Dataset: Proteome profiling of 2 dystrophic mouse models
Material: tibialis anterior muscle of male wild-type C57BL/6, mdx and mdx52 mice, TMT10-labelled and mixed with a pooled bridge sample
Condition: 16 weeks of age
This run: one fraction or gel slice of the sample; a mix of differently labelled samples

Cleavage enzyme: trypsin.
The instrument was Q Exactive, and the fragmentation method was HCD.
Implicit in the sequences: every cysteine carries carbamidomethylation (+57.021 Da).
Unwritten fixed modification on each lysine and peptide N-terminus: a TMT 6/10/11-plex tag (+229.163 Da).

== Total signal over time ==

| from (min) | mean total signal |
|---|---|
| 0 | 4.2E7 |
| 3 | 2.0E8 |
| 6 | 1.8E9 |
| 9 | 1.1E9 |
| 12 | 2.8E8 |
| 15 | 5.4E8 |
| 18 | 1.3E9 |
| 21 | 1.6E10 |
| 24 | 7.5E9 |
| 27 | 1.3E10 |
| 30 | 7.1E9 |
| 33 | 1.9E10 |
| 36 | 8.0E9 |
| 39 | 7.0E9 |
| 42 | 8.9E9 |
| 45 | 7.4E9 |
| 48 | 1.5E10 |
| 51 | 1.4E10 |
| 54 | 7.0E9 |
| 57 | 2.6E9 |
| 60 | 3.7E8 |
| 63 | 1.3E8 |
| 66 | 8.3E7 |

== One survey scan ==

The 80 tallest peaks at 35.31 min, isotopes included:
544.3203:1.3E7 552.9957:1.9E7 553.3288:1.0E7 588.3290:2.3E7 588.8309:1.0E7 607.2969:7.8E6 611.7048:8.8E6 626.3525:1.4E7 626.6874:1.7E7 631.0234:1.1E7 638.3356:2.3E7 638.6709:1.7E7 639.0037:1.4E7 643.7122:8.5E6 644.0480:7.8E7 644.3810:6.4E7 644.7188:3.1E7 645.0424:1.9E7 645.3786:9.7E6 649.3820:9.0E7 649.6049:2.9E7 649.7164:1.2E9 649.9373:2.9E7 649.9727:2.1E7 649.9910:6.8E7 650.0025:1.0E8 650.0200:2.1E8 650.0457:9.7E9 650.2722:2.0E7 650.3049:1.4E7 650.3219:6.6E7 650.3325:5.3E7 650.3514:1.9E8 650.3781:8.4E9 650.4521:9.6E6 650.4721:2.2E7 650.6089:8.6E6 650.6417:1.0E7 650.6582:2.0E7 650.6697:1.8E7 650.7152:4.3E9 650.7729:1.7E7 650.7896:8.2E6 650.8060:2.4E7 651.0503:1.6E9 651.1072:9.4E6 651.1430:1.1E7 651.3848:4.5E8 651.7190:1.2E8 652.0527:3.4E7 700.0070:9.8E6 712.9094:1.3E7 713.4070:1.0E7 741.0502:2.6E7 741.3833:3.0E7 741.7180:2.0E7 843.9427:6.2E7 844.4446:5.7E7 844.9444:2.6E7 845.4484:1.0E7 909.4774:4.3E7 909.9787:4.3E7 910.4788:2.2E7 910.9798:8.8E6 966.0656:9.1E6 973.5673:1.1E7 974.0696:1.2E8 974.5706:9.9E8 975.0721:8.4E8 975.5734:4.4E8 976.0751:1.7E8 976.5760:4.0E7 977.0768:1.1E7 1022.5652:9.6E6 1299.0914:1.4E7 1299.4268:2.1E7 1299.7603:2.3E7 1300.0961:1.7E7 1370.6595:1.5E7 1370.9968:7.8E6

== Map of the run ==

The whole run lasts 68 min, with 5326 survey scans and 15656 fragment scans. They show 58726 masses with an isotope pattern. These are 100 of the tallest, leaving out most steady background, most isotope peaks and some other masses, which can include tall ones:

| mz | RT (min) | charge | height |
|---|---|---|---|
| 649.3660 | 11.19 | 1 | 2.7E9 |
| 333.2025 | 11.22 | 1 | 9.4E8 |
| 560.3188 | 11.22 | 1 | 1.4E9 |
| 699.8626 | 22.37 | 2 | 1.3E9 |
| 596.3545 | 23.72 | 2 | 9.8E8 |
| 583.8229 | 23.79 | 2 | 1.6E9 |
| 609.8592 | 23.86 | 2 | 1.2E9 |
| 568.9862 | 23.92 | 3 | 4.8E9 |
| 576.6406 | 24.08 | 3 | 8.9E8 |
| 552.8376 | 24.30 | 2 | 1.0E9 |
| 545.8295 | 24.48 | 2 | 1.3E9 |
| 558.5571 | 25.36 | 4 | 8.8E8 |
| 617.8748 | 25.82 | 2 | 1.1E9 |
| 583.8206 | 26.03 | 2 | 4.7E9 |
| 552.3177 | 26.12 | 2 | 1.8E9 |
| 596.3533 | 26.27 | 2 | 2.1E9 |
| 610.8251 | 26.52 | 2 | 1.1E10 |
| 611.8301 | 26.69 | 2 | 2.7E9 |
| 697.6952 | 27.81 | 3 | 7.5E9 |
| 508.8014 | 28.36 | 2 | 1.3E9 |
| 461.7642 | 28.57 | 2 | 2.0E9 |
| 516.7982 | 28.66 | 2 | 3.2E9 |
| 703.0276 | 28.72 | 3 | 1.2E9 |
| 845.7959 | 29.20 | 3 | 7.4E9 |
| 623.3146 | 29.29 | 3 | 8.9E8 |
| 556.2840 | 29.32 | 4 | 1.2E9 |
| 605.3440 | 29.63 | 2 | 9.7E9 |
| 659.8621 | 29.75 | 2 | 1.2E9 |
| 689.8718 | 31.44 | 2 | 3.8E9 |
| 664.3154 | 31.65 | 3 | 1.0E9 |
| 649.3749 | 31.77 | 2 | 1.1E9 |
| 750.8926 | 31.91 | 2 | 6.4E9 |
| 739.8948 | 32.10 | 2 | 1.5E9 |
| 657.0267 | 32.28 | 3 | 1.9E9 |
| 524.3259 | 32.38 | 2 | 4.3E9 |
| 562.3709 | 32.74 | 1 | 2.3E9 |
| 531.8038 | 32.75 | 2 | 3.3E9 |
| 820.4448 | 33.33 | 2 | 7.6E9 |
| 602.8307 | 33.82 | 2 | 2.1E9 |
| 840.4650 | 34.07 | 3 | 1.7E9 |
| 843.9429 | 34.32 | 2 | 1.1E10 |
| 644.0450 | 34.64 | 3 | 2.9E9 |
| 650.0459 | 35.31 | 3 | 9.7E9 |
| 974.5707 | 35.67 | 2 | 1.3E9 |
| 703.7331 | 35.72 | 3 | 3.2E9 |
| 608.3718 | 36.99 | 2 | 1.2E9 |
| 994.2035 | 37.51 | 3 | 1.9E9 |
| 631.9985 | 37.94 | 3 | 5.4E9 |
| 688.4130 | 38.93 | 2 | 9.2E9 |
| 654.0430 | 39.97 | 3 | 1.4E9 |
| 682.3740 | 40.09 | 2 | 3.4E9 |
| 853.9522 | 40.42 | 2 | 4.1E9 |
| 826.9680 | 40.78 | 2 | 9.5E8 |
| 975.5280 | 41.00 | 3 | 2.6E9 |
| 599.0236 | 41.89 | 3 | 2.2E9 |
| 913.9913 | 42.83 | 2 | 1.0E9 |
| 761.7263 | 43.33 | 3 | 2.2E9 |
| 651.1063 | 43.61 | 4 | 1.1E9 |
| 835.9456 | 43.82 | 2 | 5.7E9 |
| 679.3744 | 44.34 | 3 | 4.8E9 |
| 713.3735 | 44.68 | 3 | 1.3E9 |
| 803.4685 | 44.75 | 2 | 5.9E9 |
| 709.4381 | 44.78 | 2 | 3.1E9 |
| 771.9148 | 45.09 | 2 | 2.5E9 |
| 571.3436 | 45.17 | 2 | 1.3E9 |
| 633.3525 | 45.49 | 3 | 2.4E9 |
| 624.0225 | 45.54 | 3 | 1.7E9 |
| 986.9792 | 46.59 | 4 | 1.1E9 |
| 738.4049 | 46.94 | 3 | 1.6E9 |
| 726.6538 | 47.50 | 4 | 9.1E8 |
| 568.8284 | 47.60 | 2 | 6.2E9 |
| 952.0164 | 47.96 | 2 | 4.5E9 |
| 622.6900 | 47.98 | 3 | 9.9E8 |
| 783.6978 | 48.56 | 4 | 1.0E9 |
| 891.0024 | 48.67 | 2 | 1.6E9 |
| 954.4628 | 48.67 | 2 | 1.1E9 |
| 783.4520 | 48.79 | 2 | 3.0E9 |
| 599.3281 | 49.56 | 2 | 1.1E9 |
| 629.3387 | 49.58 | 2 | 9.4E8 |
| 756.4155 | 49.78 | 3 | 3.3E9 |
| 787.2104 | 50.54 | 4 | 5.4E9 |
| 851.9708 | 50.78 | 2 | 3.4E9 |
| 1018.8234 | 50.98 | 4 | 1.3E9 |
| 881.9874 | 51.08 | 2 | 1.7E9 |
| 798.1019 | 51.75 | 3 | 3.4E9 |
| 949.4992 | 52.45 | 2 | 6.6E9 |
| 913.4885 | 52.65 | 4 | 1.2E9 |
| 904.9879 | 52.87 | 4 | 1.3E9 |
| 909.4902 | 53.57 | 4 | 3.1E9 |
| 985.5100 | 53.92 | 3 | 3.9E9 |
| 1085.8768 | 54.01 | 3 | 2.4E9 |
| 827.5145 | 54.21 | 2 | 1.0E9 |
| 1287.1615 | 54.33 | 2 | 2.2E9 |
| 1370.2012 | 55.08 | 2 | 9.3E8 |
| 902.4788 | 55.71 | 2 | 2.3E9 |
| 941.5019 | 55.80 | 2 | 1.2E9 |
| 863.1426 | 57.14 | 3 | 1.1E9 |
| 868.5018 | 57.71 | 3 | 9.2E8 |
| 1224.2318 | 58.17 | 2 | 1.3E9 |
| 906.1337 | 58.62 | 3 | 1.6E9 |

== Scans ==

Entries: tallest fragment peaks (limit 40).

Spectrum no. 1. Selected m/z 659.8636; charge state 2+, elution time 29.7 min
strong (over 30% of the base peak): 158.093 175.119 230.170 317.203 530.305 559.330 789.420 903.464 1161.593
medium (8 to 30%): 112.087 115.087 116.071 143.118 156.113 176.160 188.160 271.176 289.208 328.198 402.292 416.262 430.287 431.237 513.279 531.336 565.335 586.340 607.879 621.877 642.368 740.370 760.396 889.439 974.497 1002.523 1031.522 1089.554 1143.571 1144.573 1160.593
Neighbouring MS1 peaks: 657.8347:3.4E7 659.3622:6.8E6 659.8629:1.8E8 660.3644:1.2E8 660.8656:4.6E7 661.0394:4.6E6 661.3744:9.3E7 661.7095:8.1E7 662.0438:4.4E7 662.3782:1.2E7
Sequence: SLETENAGLR
Probability: 99%
Other candidates: none in contention
Labelled peaks:
| m/z | ion |
|---|---|
| 112.087 | immonium R-NH3 |
| 158.093 | y1-NH3 |
| 175.119 | y1 |
| 230.170 | whole tag |
| 271.176 | y2-NH3 |
| 289.208 | a1 |
| 317.203 | b1 |
| 328.198 | y3-NH3 |
| 402.292 | a2 |
| 416.262 | y4 |
| 430.287 | b2 |
| 513.279 | y5-NH3 |
| 530.305 | y5 |
| 531.336 | a3 |
| 559.330 | b3 |
| 642.368 | b4-H2O |
| 760.396 | y7 |
| 789.420 | b5 |
| 889.439 | y8 |
| 903.464 | b6 |
| 974.497 | b7 |
| 1002.523 | y9 |
| 1031.522 | b8 |

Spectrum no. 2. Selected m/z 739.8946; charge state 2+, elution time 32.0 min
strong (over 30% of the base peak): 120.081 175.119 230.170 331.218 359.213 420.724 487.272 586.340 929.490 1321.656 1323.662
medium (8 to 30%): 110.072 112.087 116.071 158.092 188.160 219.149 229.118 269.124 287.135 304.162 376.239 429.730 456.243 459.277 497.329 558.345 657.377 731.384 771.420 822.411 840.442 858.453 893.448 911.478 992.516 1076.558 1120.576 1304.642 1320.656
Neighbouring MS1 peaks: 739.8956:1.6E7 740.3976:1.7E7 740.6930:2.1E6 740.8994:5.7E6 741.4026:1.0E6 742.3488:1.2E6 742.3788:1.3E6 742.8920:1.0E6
Sequence: EQVANSAFVER
Probability: 99%
Other candidates: none in contention
Labelled peaks:
| m/z | ion |
|---|---|
| 112.087 | immonium R-NH3 |
| 120.081 | immonium F |
| 158.092 | y1-NH3 |
| 175.119 | y1 |
| 229.118 | int. VE |
| 230.170 | whole tag |
| 287.135 | y2-NH3 |
| 304.162 | y2 |
| 331.218 | a1 |
| 359.213 | b1 |
| 459.277 | a2 |
| 487.272 | b2 |
| 558.345 | a3 |
| 586.340 | b3 |
| 657.377 | b4 |
| 731.384 | precursor-NH3^2 |
| 771.420 | b5 |
| 822.411 | y7 |
| 840.442 | b6-H2O |
| 858.453 | b6 |
| 893.448 | y8 |
| 911.478 | b7-H2O |
| 929.490 | b7 |
| 992.516 | y9 |
| 1076.558 | b8 |
| 1120.576 | y10 |

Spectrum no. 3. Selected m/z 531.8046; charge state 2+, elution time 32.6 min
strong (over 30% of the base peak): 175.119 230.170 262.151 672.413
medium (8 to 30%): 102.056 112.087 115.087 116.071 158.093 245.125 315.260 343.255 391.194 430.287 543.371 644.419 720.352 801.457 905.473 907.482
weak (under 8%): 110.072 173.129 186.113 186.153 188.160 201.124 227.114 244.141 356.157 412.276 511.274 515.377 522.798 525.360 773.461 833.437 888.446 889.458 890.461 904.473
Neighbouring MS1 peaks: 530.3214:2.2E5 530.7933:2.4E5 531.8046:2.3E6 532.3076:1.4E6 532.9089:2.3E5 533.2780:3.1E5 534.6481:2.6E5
Sequence: LSLEESR
Probability: 99%
Other candidates: none in contention
Labelled peaks:
| m/z | ion |
|---|---|
| 102.056 | immonium E |
| 112.087 | immonium R-NH3 |
| 158.093 | y1-NH3 |
| 173.129 | int. SL-CO |
| 175.119 | y1 |
| 201.124 | int. SL |
| 230.170 | whole tag |
| 244.141 | y2-H2O |
| 245.125 | y2-NH3 |
| 262.151 | y2 |
| 315.260 | a1 |
| 343.255 | b1 |
| 391.194 | y3 |
| 412.276 | b2-H2O |
| 430.287 | b2 |
| 515.377 | a3 |
| 522.798 | precursor-H2O^2 |
| 525.360 | b3-H2O |
| 543.371 | b3 |
| 644.419 | a4 |
| 672.413 | b4 |
| 720.352 | y6 |
| 773.461 | a5 |
| 801.457 | b5 |

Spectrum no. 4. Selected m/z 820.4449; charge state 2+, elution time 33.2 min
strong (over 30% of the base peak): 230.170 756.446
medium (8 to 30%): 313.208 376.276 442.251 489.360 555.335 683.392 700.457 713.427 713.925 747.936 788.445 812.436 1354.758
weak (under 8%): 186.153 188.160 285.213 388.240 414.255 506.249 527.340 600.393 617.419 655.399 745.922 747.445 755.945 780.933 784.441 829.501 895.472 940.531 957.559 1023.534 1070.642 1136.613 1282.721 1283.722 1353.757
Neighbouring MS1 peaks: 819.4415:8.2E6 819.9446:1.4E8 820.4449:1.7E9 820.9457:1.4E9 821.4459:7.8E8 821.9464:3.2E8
Sequence: M(ox)ELQEM(ox)QLK
Probability: 90%
Other candidates: none in contention
Labelled peaks:
| m/z | ion |
|---|---|
| 230.170 | whole tag |
| 376.276 | y1 |
| 442.251 | b2-CH4SO |
| 489.360 | y2 |
| 506.249 | b2 |
| 555.335 | b3-CH4SO |
| 600.393 | y3-NH3 |
| 617.419 | y3 |
| 683.392 | b4-CH4SO |
| 700.457 | y4-CH4SO |
| 788.445 | precursor-CH4SO^2 |
| 812.436 | b5-CH4SO |
| 829.501 | y5-CH4SO |
| 957.559 | y6-CH4SO |
| 1070.642 | y7-CH4SO |

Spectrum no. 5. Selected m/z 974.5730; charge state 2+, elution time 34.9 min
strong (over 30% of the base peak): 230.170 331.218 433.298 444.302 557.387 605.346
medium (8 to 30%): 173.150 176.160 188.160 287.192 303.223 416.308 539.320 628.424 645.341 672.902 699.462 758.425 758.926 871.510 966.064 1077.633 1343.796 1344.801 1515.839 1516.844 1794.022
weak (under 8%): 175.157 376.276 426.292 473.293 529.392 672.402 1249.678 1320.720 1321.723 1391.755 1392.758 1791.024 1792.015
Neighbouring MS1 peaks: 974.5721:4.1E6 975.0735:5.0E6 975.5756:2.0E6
Sequence: TLLAAGDKDGDGK
Probability: 99%
Other candidates: none in contention
Labelled peaks:
| m/z | ion |
|---|---|
| 230.170 | whole tag |
| 303.223 | a1 |
| 331.218 | b1 |
| 376.276 | y1 |
| 416.308 | a2 |
| 426.292 | b2-H2O |
| 433.298 | y2 |
| 444.302 | b2 |
| 473.293 | int. DK |
| 529.392 | a3 |
| 539.320 | y6^2 |
| 557.387 | b3 |
| 605.346 | y4 |
| 628.424 | b4 |
| 645.341 | int. GDKD |
| 672.402 | b9^2 |
| 672.902 | b9^2+i |
| 699.462 | b5 |
| 758.425 | b11^2 |
| 758.926 | b11^2+i |
| 871.510 | b7 |
| 966.064 | precursor-NH3^2 |
| 1077.633 | y6 |
| 1249.678 | y8 |
| 1320.720 | y9 |
| 1321.723 | y9+i |
| 1343.796 | b9 |
| 1344.801 | b9+i |
| 1391.755 | y10 |
| 1392.758 | y10+i |
| 1515.839 | b11 |
| 1516.844 | b11+i |

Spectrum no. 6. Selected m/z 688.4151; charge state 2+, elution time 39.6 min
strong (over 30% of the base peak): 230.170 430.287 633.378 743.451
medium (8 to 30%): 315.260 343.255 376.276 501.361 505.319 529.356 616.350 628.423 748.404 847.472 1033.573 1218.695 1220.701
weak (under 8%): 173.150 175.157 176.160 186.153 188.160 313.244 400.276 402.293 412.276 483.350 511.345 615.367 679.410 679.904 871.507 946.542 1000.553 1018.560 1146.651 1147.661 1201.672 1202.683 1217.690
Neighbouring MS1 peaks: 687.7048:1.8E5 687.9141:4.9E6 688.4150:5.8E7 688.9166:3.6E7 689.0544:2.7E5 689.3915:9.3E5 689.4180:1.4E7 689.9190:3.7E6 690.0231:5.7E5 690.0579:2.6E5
Sequence: LSVVDQEK
Probability: 99%
Other candidates: none in contention
Labelled peaks:
| m/z | ion |
|---|---|
| 230.170 | whole tag |
| 315.260 | a1 |
| 343.255 | b1 |
| 376.276 | y1 |
| 402.293 | a2 |
| 412.276 | b2-H2O |
| 430.287 | b2 |
| 501.361 | a3 |
| 505.319 | y2 |
| 511.345 | b3-H2O |
| 529.356 | b3 |
| 615.367 | y3-H2O |
| 616.350 | y3-NH3 |
| 628.423 | b4 |
| 633.378 | y3 |
| 679.410 | precursor-H2O^2 |
| 679.904 | precursor-NH3^2 |
| 743.451 | b5 |
| 748.404 | y4 |
| 847.472 | y5 |
| 871.507 | b6 |
| 946.542 | y6 |
| 1000.553 | b7 |
| 1033.573 | y7 |

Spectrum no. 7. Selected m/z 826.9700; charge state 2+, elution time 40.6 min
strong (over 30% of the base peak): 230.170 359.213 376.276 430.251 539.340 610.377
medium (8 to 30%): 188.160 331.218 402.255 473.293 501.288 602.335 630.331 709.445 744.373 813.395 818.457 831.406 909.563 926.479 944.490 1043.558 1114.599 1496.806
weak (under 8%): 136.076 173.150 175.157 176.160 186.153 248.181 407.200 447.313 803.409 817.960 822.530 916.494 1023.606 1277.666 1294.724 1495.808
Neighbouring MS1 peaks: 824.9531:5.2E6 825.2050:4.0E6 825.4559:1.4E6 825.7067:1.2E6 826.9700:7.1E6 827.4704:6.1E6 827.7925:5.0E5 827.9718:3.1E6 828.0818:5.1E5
Sequence: EAAENSLVAYK
Probability: 99%
Other candidates: none in contention
Labelled peaks:
| m/z | ion |
|---|---|
| 136.076 | immonium Y |
| 230.170 | whole tag |
| 331.218 | a1 |
| 359.213 | b1 |
| 376.276 | y1 |
| 402.255 | a2 |
| 430.251 | b2 |
| 473.293 | a3 |
| 501.288 | b3 |
| 539.340 | y2 |
| 602.335 | a4 |
| 610.377 | y3 |
| 630.331 | b4 |
| 709.445 | y4 |
| 744.373 | b5 |
| 803.409 | a6 |
| 813.395 | b6-H2O |
| 817.960 | precursor-H2O^2 |
| 818.457 | precursor-NH3^2 |
| 822.530 | y5 |
| 831.406 | b6 |
| 909.563 | y6 |
| 916.494 | a7 |
| 926.479 | b7-H2O |
| 944.490 | b7 |
| 1023.606 | y7 |
| 1043.558 | b8 |
| 1114.599 | b9 |
| 1277.666 | b10 |
| 1294.724 | y10 |

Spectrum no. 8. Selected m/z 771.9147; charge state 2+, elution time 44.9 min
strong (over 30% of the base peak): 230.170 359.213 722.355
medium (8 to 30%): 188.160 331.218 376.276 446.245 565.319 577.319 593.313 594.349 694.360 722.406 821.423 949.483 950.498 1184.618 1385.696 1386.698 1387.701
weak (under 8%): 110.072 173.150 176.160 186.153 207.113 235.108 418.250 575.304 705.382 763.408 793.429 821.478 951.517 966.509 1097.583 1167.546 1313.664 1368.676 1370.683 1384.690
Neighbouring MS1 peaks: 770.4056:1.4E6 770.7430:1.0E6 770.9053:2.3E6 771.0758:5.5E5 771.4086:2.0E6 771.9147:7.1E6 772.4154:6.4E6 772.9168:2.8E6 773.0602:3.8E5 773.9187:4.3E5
Sequence: ESFEVQW(diox)K
Probability: 90%
Other candidates: none in contention
Labelled peaks:
| m/z | ion |
|---|---|
| 207.113 | int. SF-CO |
| 230.170 | whole tag |
| 235.108 | int. SF |
| 331.218 | a1 |
| 359.213 | b1 |
| 376.276 | y1 |
| 418.250 | a2 |
| 446.245 | b2 |
| 565.319 | a3 |
| 575.304 | b3-H2O |
| 577.319 | y2-NH3 |
| 593.313 | b3 |
| 594.349 | y2 |
| 694.360 | a4 |
| 705.382 | y3-NH3 |
| 722.355 | b4 |
| 722.406 | y3 |
| 763.408 | precursor-NH3^2 |
| 793.429 | a5 |
| 821.423 | b5 |
| 821.478 | y4 |
| 949.483 | b6 |
| 1097.583 | y6 |
| 1167.546 | b7 |
| 1184.618 | y7 |

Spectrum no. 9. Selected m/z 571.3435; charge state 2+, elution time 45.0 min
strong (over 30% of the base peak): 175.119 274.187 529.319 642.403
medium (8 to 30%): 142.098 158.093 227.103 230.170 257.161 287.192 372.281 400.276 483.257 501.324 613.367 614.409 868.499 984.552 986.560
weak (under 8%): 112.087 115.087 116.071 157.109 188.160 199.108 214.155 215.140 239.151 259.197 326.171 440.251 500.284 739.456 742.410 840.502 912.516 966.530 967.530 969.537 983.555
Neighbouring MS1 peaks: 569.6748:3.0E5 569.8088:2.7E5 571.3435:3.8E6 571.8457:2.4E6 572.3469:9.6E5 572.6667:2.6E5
Sequence: GIEIPEVR
Probability: 99%
Other candidates: none in contention
Labelled peaks:
| m/z | ion |
|---|---|
| 112.087 | immonium R-NH3 |
| 157.109 | y1-H2O |
| 158.093 | y1-NH3 |
| 175.119 | y1 |
| 199.108 | int. PE-CO |
| 227.103 | int. PE |
| 230.170 | whole tag |
| 257.161 | y2-NH3 |
| 259.197 | a1 |
| 274.187 | y2 |
| 287.192 | b1 |
| 326.171 | int. PEV |
| 372.281 | a2 |
| 400.276 | b2 |
| 483.257 | y4-NH3 |
| 500.284 | y4 |
| 501.324 | a3 |
| 529.319 | b3 |
| 613.367 | y5 |
| 614.409 | a4 |
| 642.403 | b4 |
| 739.456 | b5 |
| 742.410 | y6 |
| 840.502 | a6 |
| 868.499 | b6 |

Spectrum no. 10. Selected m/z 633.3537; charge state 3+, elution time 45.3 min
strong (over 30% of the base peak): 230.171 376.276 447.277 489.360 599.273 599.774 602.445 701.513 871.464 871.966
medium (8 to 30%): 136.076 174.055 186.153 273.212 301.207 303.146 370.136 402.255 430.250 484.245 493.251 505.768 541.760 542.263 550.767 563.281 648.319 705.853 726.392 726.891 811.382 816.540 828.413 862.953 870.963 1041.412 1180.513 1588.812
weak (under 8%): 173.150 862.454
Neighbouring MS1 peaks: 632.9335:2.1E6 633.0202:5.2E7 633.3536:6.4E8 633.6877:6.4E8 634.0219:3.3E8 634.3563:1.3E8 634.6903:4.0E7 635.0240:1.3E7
Sequence: AEW(diox)YRDDVLLK
Probability: 90%
Other candidates: none in contention
Labelled peaks:
| m/z | ion |
|---|---|
| 136.076 | immonium Y |
| 230.171 | whole tag |
| 273.212 | a1 |
| 301.207 | b1 |
| 376.276 | y1 |
| 402.255 | a2 |
| 430.250 | b2 |
| 484.245 | b5^2 |
| 489.360 | y2 |
| 541.760 | b6^2 |
| 542.263 | b6^2+i |
| 599.273 | b7^2 |
| 599.774 | b7^2+i |
| 602.445 | y3 |
| 648.319 | b3 |
| 701.513 | y4 |
| 726.392 | y9-NH3^2 |
| 726.891 | y9-NH3^2+i |
| 811.382 | b4 |
| 816.540 | y5 |
| 1180.513 | b7-NH3 |

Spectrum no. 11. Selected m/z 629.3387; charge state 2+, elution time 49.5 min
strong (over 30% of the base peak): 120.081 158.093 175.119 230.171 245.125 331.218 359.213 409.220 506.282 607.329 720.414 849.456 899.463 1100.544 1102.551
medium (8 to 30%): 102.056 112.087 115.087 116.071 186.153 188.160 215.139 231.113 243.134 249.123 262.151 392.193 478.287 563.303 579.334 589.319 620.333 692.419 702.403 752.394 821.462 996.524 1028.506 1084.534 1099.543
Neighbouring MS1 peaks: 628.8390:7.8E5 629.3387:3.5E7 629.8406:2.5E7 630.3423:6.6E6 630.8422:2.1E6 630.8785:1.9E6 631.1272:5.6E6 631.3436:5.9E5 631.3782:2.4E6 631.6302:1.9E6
Sequence: EFTLEFSR
Probability: 99%
Other candidates: none in contention
Labelled peaks:
| m/z | ion |
|---|---|
| 102.056 | immonium E |
| 112.087 | immonium R-NH3 |
| 120.081 | immonium F |
| 158.093 | y1-NH3 |
| 175.119 | y1 |
| 215.139 | int. TL |
| 230.171 | whole tag |
| 231.113 | int. FT-H2O |
| 243.134 | int. LE |
| 245.125 | y2-NH3 |
| 249.123 | int. FT |
| 262.151 | y2 |
| 331.218 | a1 |
| 359.213 | b1 |
| 392.193 | y3-NH3 |
| 409.220 | y3 |
| 478.287 | a2 |
| 506.282 | b2 |
| 579.334 | a3 |
| 589.319 | b3-H2O |
| 607.329 | b3 |
| 620.333 | precursor-H2O^2 |
| 692.419 | a4 |
| 702.403 | b4-H2O |
| 720.414 | b4 |
| 752.394 | y6 |
| 821.462 | a5 |
| 849.456 | b5 |
| 899.463 | y7 |
| 996.524 | b6 |

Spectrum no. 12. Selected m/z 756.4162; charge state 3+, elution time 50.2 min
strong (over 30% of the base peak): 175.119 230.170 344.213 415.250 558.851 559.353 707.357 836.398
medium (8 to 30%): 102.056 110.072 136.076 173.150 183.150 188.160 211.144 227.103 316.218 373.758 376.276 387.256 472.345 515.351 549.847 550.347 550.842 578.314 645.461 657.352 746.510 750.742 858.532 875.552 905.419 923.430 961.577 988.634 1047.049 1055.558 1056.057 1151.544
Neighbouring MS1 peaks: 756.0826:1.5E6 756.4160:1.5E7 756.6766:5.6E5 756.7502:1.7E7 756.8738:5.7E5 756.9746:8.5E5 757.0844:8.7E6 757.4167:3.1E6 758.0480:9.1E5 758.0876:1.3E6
Sequence: NAYEESLDQLETLKR
Probability: 99%
Other candidates: none in contention
Labelled peaks:
| m/z | ion |
|---|---|
| 102.056 | immonium E |
| 136.076 | immonium Y |
| 175.119 | y1 |
| 230.170 | whole tag |
| 316.218 | a1 |
| 344.213 | b1 |
| 373.758 | y4^2 |
| 387.256 | a2 |
| 415.250 | b2 |
| 515.351 | y2-NH3 |
| 549.847 | y7-H2O^2 |
| 550.347 | y7-H2O^2+i |
| 558.851 | y7^2 |
| 559.353 | y7^2+i |
| 578.314 | b3 |
| 645.461 | y3 |
| 707.357 | b4 |
| 746.510 | y4 |
| 750.742 | precursor-NH3^3 |
| 836.398 | b5 |
| 858.532 | y5-NH3 |
| 875.552 | y5 |
| 905.419 | b6-H2O |
| 923.430 | b6 |
| 988.634 | y6 |
| 1151.544 | b8 |

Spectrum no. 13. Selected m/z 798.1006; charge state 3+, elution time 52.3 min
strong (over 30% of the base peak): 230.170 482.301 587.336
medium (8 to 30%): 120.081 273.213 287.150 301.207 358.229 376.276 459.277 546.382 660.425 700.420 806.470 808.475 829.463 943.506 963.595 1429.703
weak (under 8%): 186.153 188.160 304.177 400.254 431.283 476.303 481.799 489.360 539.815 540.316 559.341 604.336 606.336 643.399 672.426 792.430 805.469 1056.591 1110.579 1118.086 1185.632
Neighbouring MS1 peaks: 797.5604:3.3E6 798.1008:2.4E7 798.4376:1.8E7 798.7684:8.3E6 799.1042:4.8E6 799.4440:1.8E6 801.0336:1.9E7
Sequence: AGTQIENIEEDFRNGLK
Probability: 99%
Other candidates: none in contention
Labelled peaks:
| m/z | ion |
|---|---|
| 120.081 | immonium F |
| 230.170 | whole tag |
| 273.213 | a1 |
| 301.207 | b1 |
| 304.177 | int. FR |
| 358.229 | b2 |
| 376.276 | y1 |
| 400.254 | y5-NH3^2 |
| 431.283 | a3 |
| 459.277 | b3 |
| 482.301 | y6^2 |
| 489.360 | y2 |
| 539.815 | y7^2 |
| 540.316 | y7^2+i |
| 546.382 | y3 |
| 559.341 | a4 |
| 587.336 | b4 |
| 604.336 | y8^2 |
| 643.399 | y4-NH3 |
| 660.425 | y4 |
| 672.426 | a5 |
| 700.420 | b5 |
| 792.430 | precursor-NH3^3 |
| 829.463 | b6 |
| 943.506 | b7 |
| 963.595 | y6 |
| 1056.591 | b8 |
| 1185.632 | b9 |
| 1429.703 | b11 |

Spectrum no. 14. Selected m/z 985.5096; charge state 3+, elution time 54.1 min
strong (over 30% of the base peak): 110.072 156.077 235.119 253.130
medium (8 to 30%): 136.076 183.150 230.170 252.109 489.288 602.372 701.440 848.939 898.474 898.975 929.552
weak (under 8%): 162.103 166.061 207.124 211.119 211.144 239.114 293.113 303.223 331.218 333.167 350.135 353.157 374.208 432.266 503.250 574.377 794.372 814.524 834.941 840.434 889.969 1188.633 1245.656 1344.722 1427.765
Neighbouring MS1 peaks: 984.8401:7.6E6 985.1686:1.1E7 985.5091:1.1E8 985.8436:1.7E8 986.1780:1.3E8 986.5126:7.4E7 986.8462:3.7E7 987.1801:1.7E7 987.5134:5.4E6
Sequence: TTGIVLDSGDGVTHNVPIYEGYALPH
Probability: 99%
Other candidates: none in contention
Labelled peaks:
| m/z | ion |
|---|---|
| 110.072 | immonium H |
| 136.076 | immonium Y |
| 156.077 | y1 |
| 183.150 | int. PI-CO |
| 211.119 | int. TH-CO |
| 211.144 | int. PI |
| 230.170 | whole tag |
| 235.119 | y2-H2O |
| 239.114 | int. TH |
| 252.109 | int. HN |
| 253.130 | y2 |
| 293.113 | int. YE |
| 303.223 | a1 |
| 331.218 | b1 |
| 350.135 | int. YEG |
| 353.157 | int. THN |
| 374.208 | int. PIY |
| 432.266 | b2 |
| 489.288 | b3 |
| 503.250 | int. PIYE |
| 574.377 | a4 |
| 602.372 | b4 |
| 701.440 | b5 |
| 814.524 | b6 |
| 840.434 | b15-NH3^2 |
| 848.939 | b15^2 |
| 889.969 | b16-NH3^2 |
| 898.474 | b16^2 |
| 898.975 | b16^2+i |
| 929.552 | b7 |
| 1188.633 | b10 |
| 1245.656 | b11 |
| 1344.722 | b12 |
| 1427.765 | b13-H2O |

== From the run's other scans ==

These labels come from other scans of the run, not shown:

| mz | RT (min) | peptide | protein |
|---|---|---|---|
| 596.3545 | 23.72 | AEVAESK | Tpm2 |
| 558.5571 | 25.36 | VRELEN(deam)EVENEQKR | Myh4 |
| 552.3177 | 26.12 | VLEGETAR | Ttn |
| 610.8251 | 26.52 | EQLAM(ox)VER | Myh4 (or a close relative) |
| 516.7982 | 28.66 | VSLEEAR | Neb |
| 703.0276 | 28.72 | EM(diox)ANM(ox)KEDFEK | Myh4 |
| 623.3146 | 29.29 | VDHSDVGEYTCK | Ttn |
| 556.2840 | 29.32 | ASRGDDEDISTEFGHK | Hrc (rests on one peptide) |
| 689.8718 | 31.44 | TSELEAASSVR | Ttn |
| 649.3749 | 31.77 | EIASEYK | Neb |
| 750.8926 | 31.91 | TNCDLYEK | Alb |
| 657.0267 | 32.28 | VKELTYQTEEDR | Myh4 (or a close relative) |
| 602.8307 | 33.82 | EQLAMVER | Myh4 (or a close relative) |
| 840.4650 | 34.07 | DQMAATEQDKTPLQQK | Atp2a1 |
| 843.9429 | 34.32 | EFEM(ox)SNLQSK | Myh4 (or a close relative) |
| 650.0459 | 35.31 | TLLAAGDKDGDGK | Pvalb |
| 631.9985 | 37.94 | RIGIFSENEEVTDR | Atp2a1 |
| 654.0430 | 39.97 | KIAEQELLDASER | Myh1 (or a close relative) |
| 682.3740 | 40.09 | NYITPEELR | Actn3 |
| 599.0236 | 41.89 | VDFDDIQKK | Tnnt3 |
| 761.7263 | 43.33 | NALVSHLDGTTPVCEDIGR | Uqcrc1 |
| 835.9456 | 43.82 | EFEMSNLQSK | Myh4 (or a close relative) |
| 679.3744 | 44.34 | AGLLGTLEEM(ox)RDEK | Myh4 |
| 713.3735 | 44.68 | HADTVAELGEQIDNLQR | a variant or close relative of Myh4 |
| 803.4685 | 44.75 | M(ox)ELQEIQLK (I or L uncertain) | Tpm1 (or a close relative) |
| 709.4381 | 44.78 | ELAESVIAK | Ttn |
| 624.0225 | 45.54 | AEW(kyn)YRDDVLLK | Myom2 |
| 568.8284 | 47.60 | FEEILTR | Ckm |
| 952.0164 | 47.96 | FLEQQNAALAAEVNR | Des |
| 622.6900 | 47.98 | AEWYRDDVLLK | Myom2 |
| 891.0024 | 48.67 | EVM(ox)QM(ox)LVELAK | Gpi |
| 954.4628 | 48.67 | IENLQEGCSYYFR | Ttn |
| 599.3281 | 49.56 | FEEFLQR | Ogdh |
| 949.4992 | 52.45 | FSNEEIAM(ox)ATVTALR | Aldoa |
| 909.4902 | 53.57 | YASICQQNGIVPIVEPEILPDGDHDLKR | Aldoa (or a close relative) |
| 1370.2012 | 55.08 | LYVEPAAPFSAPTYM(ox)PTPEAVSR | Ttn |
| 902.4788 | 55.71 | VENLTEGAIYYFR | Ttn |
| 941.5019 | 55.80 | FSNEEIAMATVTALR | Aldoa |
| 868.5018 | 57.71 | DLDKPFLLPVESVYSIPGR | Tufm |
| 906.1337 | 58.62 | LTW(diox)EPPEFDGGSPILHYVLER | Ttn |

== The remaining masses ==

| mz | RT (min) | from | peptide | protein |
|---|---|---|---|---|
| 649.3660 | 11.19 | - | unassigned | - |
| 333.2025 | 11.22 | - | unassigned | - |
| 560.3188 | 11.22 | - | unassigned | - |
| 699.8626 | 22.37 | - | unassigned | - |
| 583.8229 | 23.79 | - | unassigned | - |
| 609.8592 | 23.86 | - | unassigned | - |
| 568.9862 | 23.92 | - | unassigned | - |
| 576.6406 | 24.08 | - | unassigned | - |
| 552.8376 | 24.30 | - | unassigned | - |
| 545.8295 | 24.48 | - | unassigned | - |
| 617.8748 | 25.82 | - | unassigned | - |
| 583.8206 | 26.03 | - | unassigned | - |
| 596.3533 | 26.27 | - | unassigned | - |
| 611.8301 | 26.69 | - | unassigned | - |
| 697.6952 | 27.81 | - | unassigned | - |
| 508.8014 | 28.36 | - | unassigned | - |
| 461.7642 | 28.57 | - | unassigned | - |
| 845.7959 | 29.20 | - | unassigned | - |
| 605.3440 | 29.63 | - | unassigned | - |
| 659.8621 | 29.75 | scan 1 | SLETENAGLR | Lmna |
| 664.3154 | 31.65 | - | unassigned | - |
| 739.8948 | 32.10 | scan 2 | EQVANSAFVER | Hsp90ab1 |
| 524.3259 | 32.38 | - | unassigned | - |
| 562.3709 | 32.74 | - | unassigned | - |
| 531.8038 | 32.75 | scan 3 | LSLEESR | Neb |
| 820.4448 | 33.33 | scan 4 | M(ox)ELQEM(ox)QLK | Tpm2 |
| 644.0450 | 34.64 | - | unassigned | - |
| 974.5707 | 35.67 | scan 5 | TLLAAGDKDGDGK | Pvalb |
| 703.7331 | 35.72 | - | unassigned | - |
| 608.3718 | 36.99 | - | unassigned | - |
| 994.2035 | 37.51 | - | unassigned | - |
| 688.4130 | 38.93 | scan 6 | LSVVDQEK | Eno3 |
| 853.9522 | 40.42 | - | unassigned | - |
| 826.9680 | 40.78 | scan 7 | EAAENSLVAYK | Ywhae |
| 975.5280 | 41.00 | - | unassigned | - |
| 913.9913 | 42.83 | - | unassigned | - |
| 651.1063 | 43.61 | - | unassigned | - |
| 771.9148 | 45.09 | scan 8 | ESFEVQW(diox)K | Ttn |
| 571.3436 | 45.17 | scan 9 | GIEIPEVR | Dld |
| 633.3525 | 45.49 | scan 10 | AEW(diox)YRDDVLLK | Myom2 |
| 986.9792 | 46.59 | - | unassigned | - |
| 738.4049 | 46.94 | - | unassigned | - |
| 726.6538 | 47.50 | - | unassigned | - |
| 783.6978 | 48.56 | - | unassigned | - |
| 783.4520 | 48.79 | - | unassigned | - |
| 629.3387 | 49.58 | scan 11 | EFTLEFSR | Atp2a1 (or a close relative) |
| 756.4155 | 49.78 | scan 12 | NAYEESLDQLETLKR | Myh4 (or a close relative) |
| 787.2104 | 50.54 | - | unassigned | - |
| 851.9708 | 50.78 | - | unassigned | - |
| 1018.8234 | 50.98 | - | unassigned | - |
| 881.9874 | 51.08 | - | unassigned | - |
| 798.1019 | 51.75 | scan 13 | AGTQIENIEEDFRNGLK | Actn3 (or a close relative) |
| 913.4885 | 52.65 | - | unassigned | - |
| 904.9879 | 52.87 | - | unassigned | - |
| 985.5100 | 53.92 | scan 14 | TTGIVLDSGDGVTHNVPIYEGYALPH | Acta1 (or a close relative) |
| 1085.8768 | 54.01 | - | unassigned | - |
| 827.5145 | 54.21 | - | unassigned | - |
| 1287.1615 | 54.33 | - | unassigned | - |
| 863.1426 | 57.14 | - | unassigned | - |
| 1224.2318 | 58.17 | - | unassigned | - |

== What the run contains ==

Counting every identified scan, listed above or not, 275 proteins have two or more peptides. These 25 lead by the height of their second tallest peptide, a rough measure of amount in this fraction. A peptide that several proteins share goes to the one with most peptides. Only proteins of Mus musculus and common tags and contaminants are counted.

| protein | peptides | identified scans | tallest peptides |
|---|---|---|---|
| Myosin-4 (Myh4, Q5SX39) | 96 | 246 | 1.1E10 1.1E10 4.8E9 |
| Actin, alpha skeletal muscle (Acta1, P68134) | 11 | 60 | 9.2E9 3.9E9 2.0E8 |
| Alpha-actinin-3 (Actn3, O88990) | 21 | 31 | 3.4E9 3.4E9 1.6E8 |
| Nebulin (Neb, A0A571BF58) | 48 | 62 | 3.3E9 3.2E9 1.1E9 |
| Titin (Ttn, A2ASS6) | 184 | 245 | 3.8E9 3.1E9 2.5E9 |
| Fructose-bisphosphate aldolase A (Aldoa, P05064) | 15 | 30 | 6.6E9 3.1E9 3.4E7 |
| Sarcoplasmic/endoplasmic reticulum calcium ATPase 1 (Atp2a1, Q8R429) | 18 | 39 | 5.4E9 1.7E9 9.4E8 |
| Tropomyosin beta chain (Tpm2, P58774) | 12 | 23 | 7.6E9 9.8E8 2.2E8 |
| Beta-enolase (Eno3, P21550) | 7 | 17 | 9.2E9 8.6E8 6.1E7 |
| Desmin (Des, P31001) | 9 | 13 | 4.5E9 8.2E8 4.4E7 |
| Glucose-6-phosphate isomerase (Gpi, P06745) | 6 | 19 | 1.6E9 6.3E8 3.2E8 |
| Myosin-1 (Myh1, Q5SX40) | 27 | 48 | 1.4E9 5.4E8 2.6E8 |
| MICOS complex subunit Mic60 (Immt, Q8CAQ8) | 5 | 6 | 5.6E8 3.5E8 1.3E7 |
| Annexin A11 (Anxa11, P97384) | 4 | 4 | 8.2E8 2.2E8 1.5E8 |
| Creatine kinase M-type (Ckm, P07310) | 12 | 31 | 6.2E9 2.0E8 1.6E8 |
| Plectin (Plec, Q9QXS1) | 24 | 26 | 2.1E8 1.9E8 1.4E8 |
| Phosphorylase b kinase regulatory subunit alpha, skeletal muscle isoform (Phka1, P18826) | 2 | 3 | 2.0E8 1.9E8 |
| Myosin light chain 1/3, skeletal muscle isoform (Myl1, P05977) | 10 | 13 | 4.0E8 1.7E8 3.1E7 |
| Myosin-8 (Myh8, P13542) | 5 | 5 | 1.7E8 1.6E8 3.9E6 |
| Myosin regulatory light chain 11 (Myl11, P97457) | 14 | 18 | 2.1E8 1.5E8 1.2E8 |
| Calnexin (Canx, P35564) | 3 | 4 | 1.9E8 1.4E8 1.6E7 |
| T-complex protein 1 subunit beta (Cct2, P80314) | 3 | 4 | 2.2E8 1.3E8 2.1E6 |
| Ubiquitin carboxyl-terminal hydrolase 5 (Usp5, P56399) | 2 | 3 | 2.2E8 1.3E8 |
| Tropomyosin alpha-1 chain (Tpm1, P58771) | 25 | 44 | 5.9E9 1.2E8 1.0E8 |
| Elongation factor 2 (Eef2, P58252) | 3 | 9 | 1.5E8 1.2E8 8.3E7 |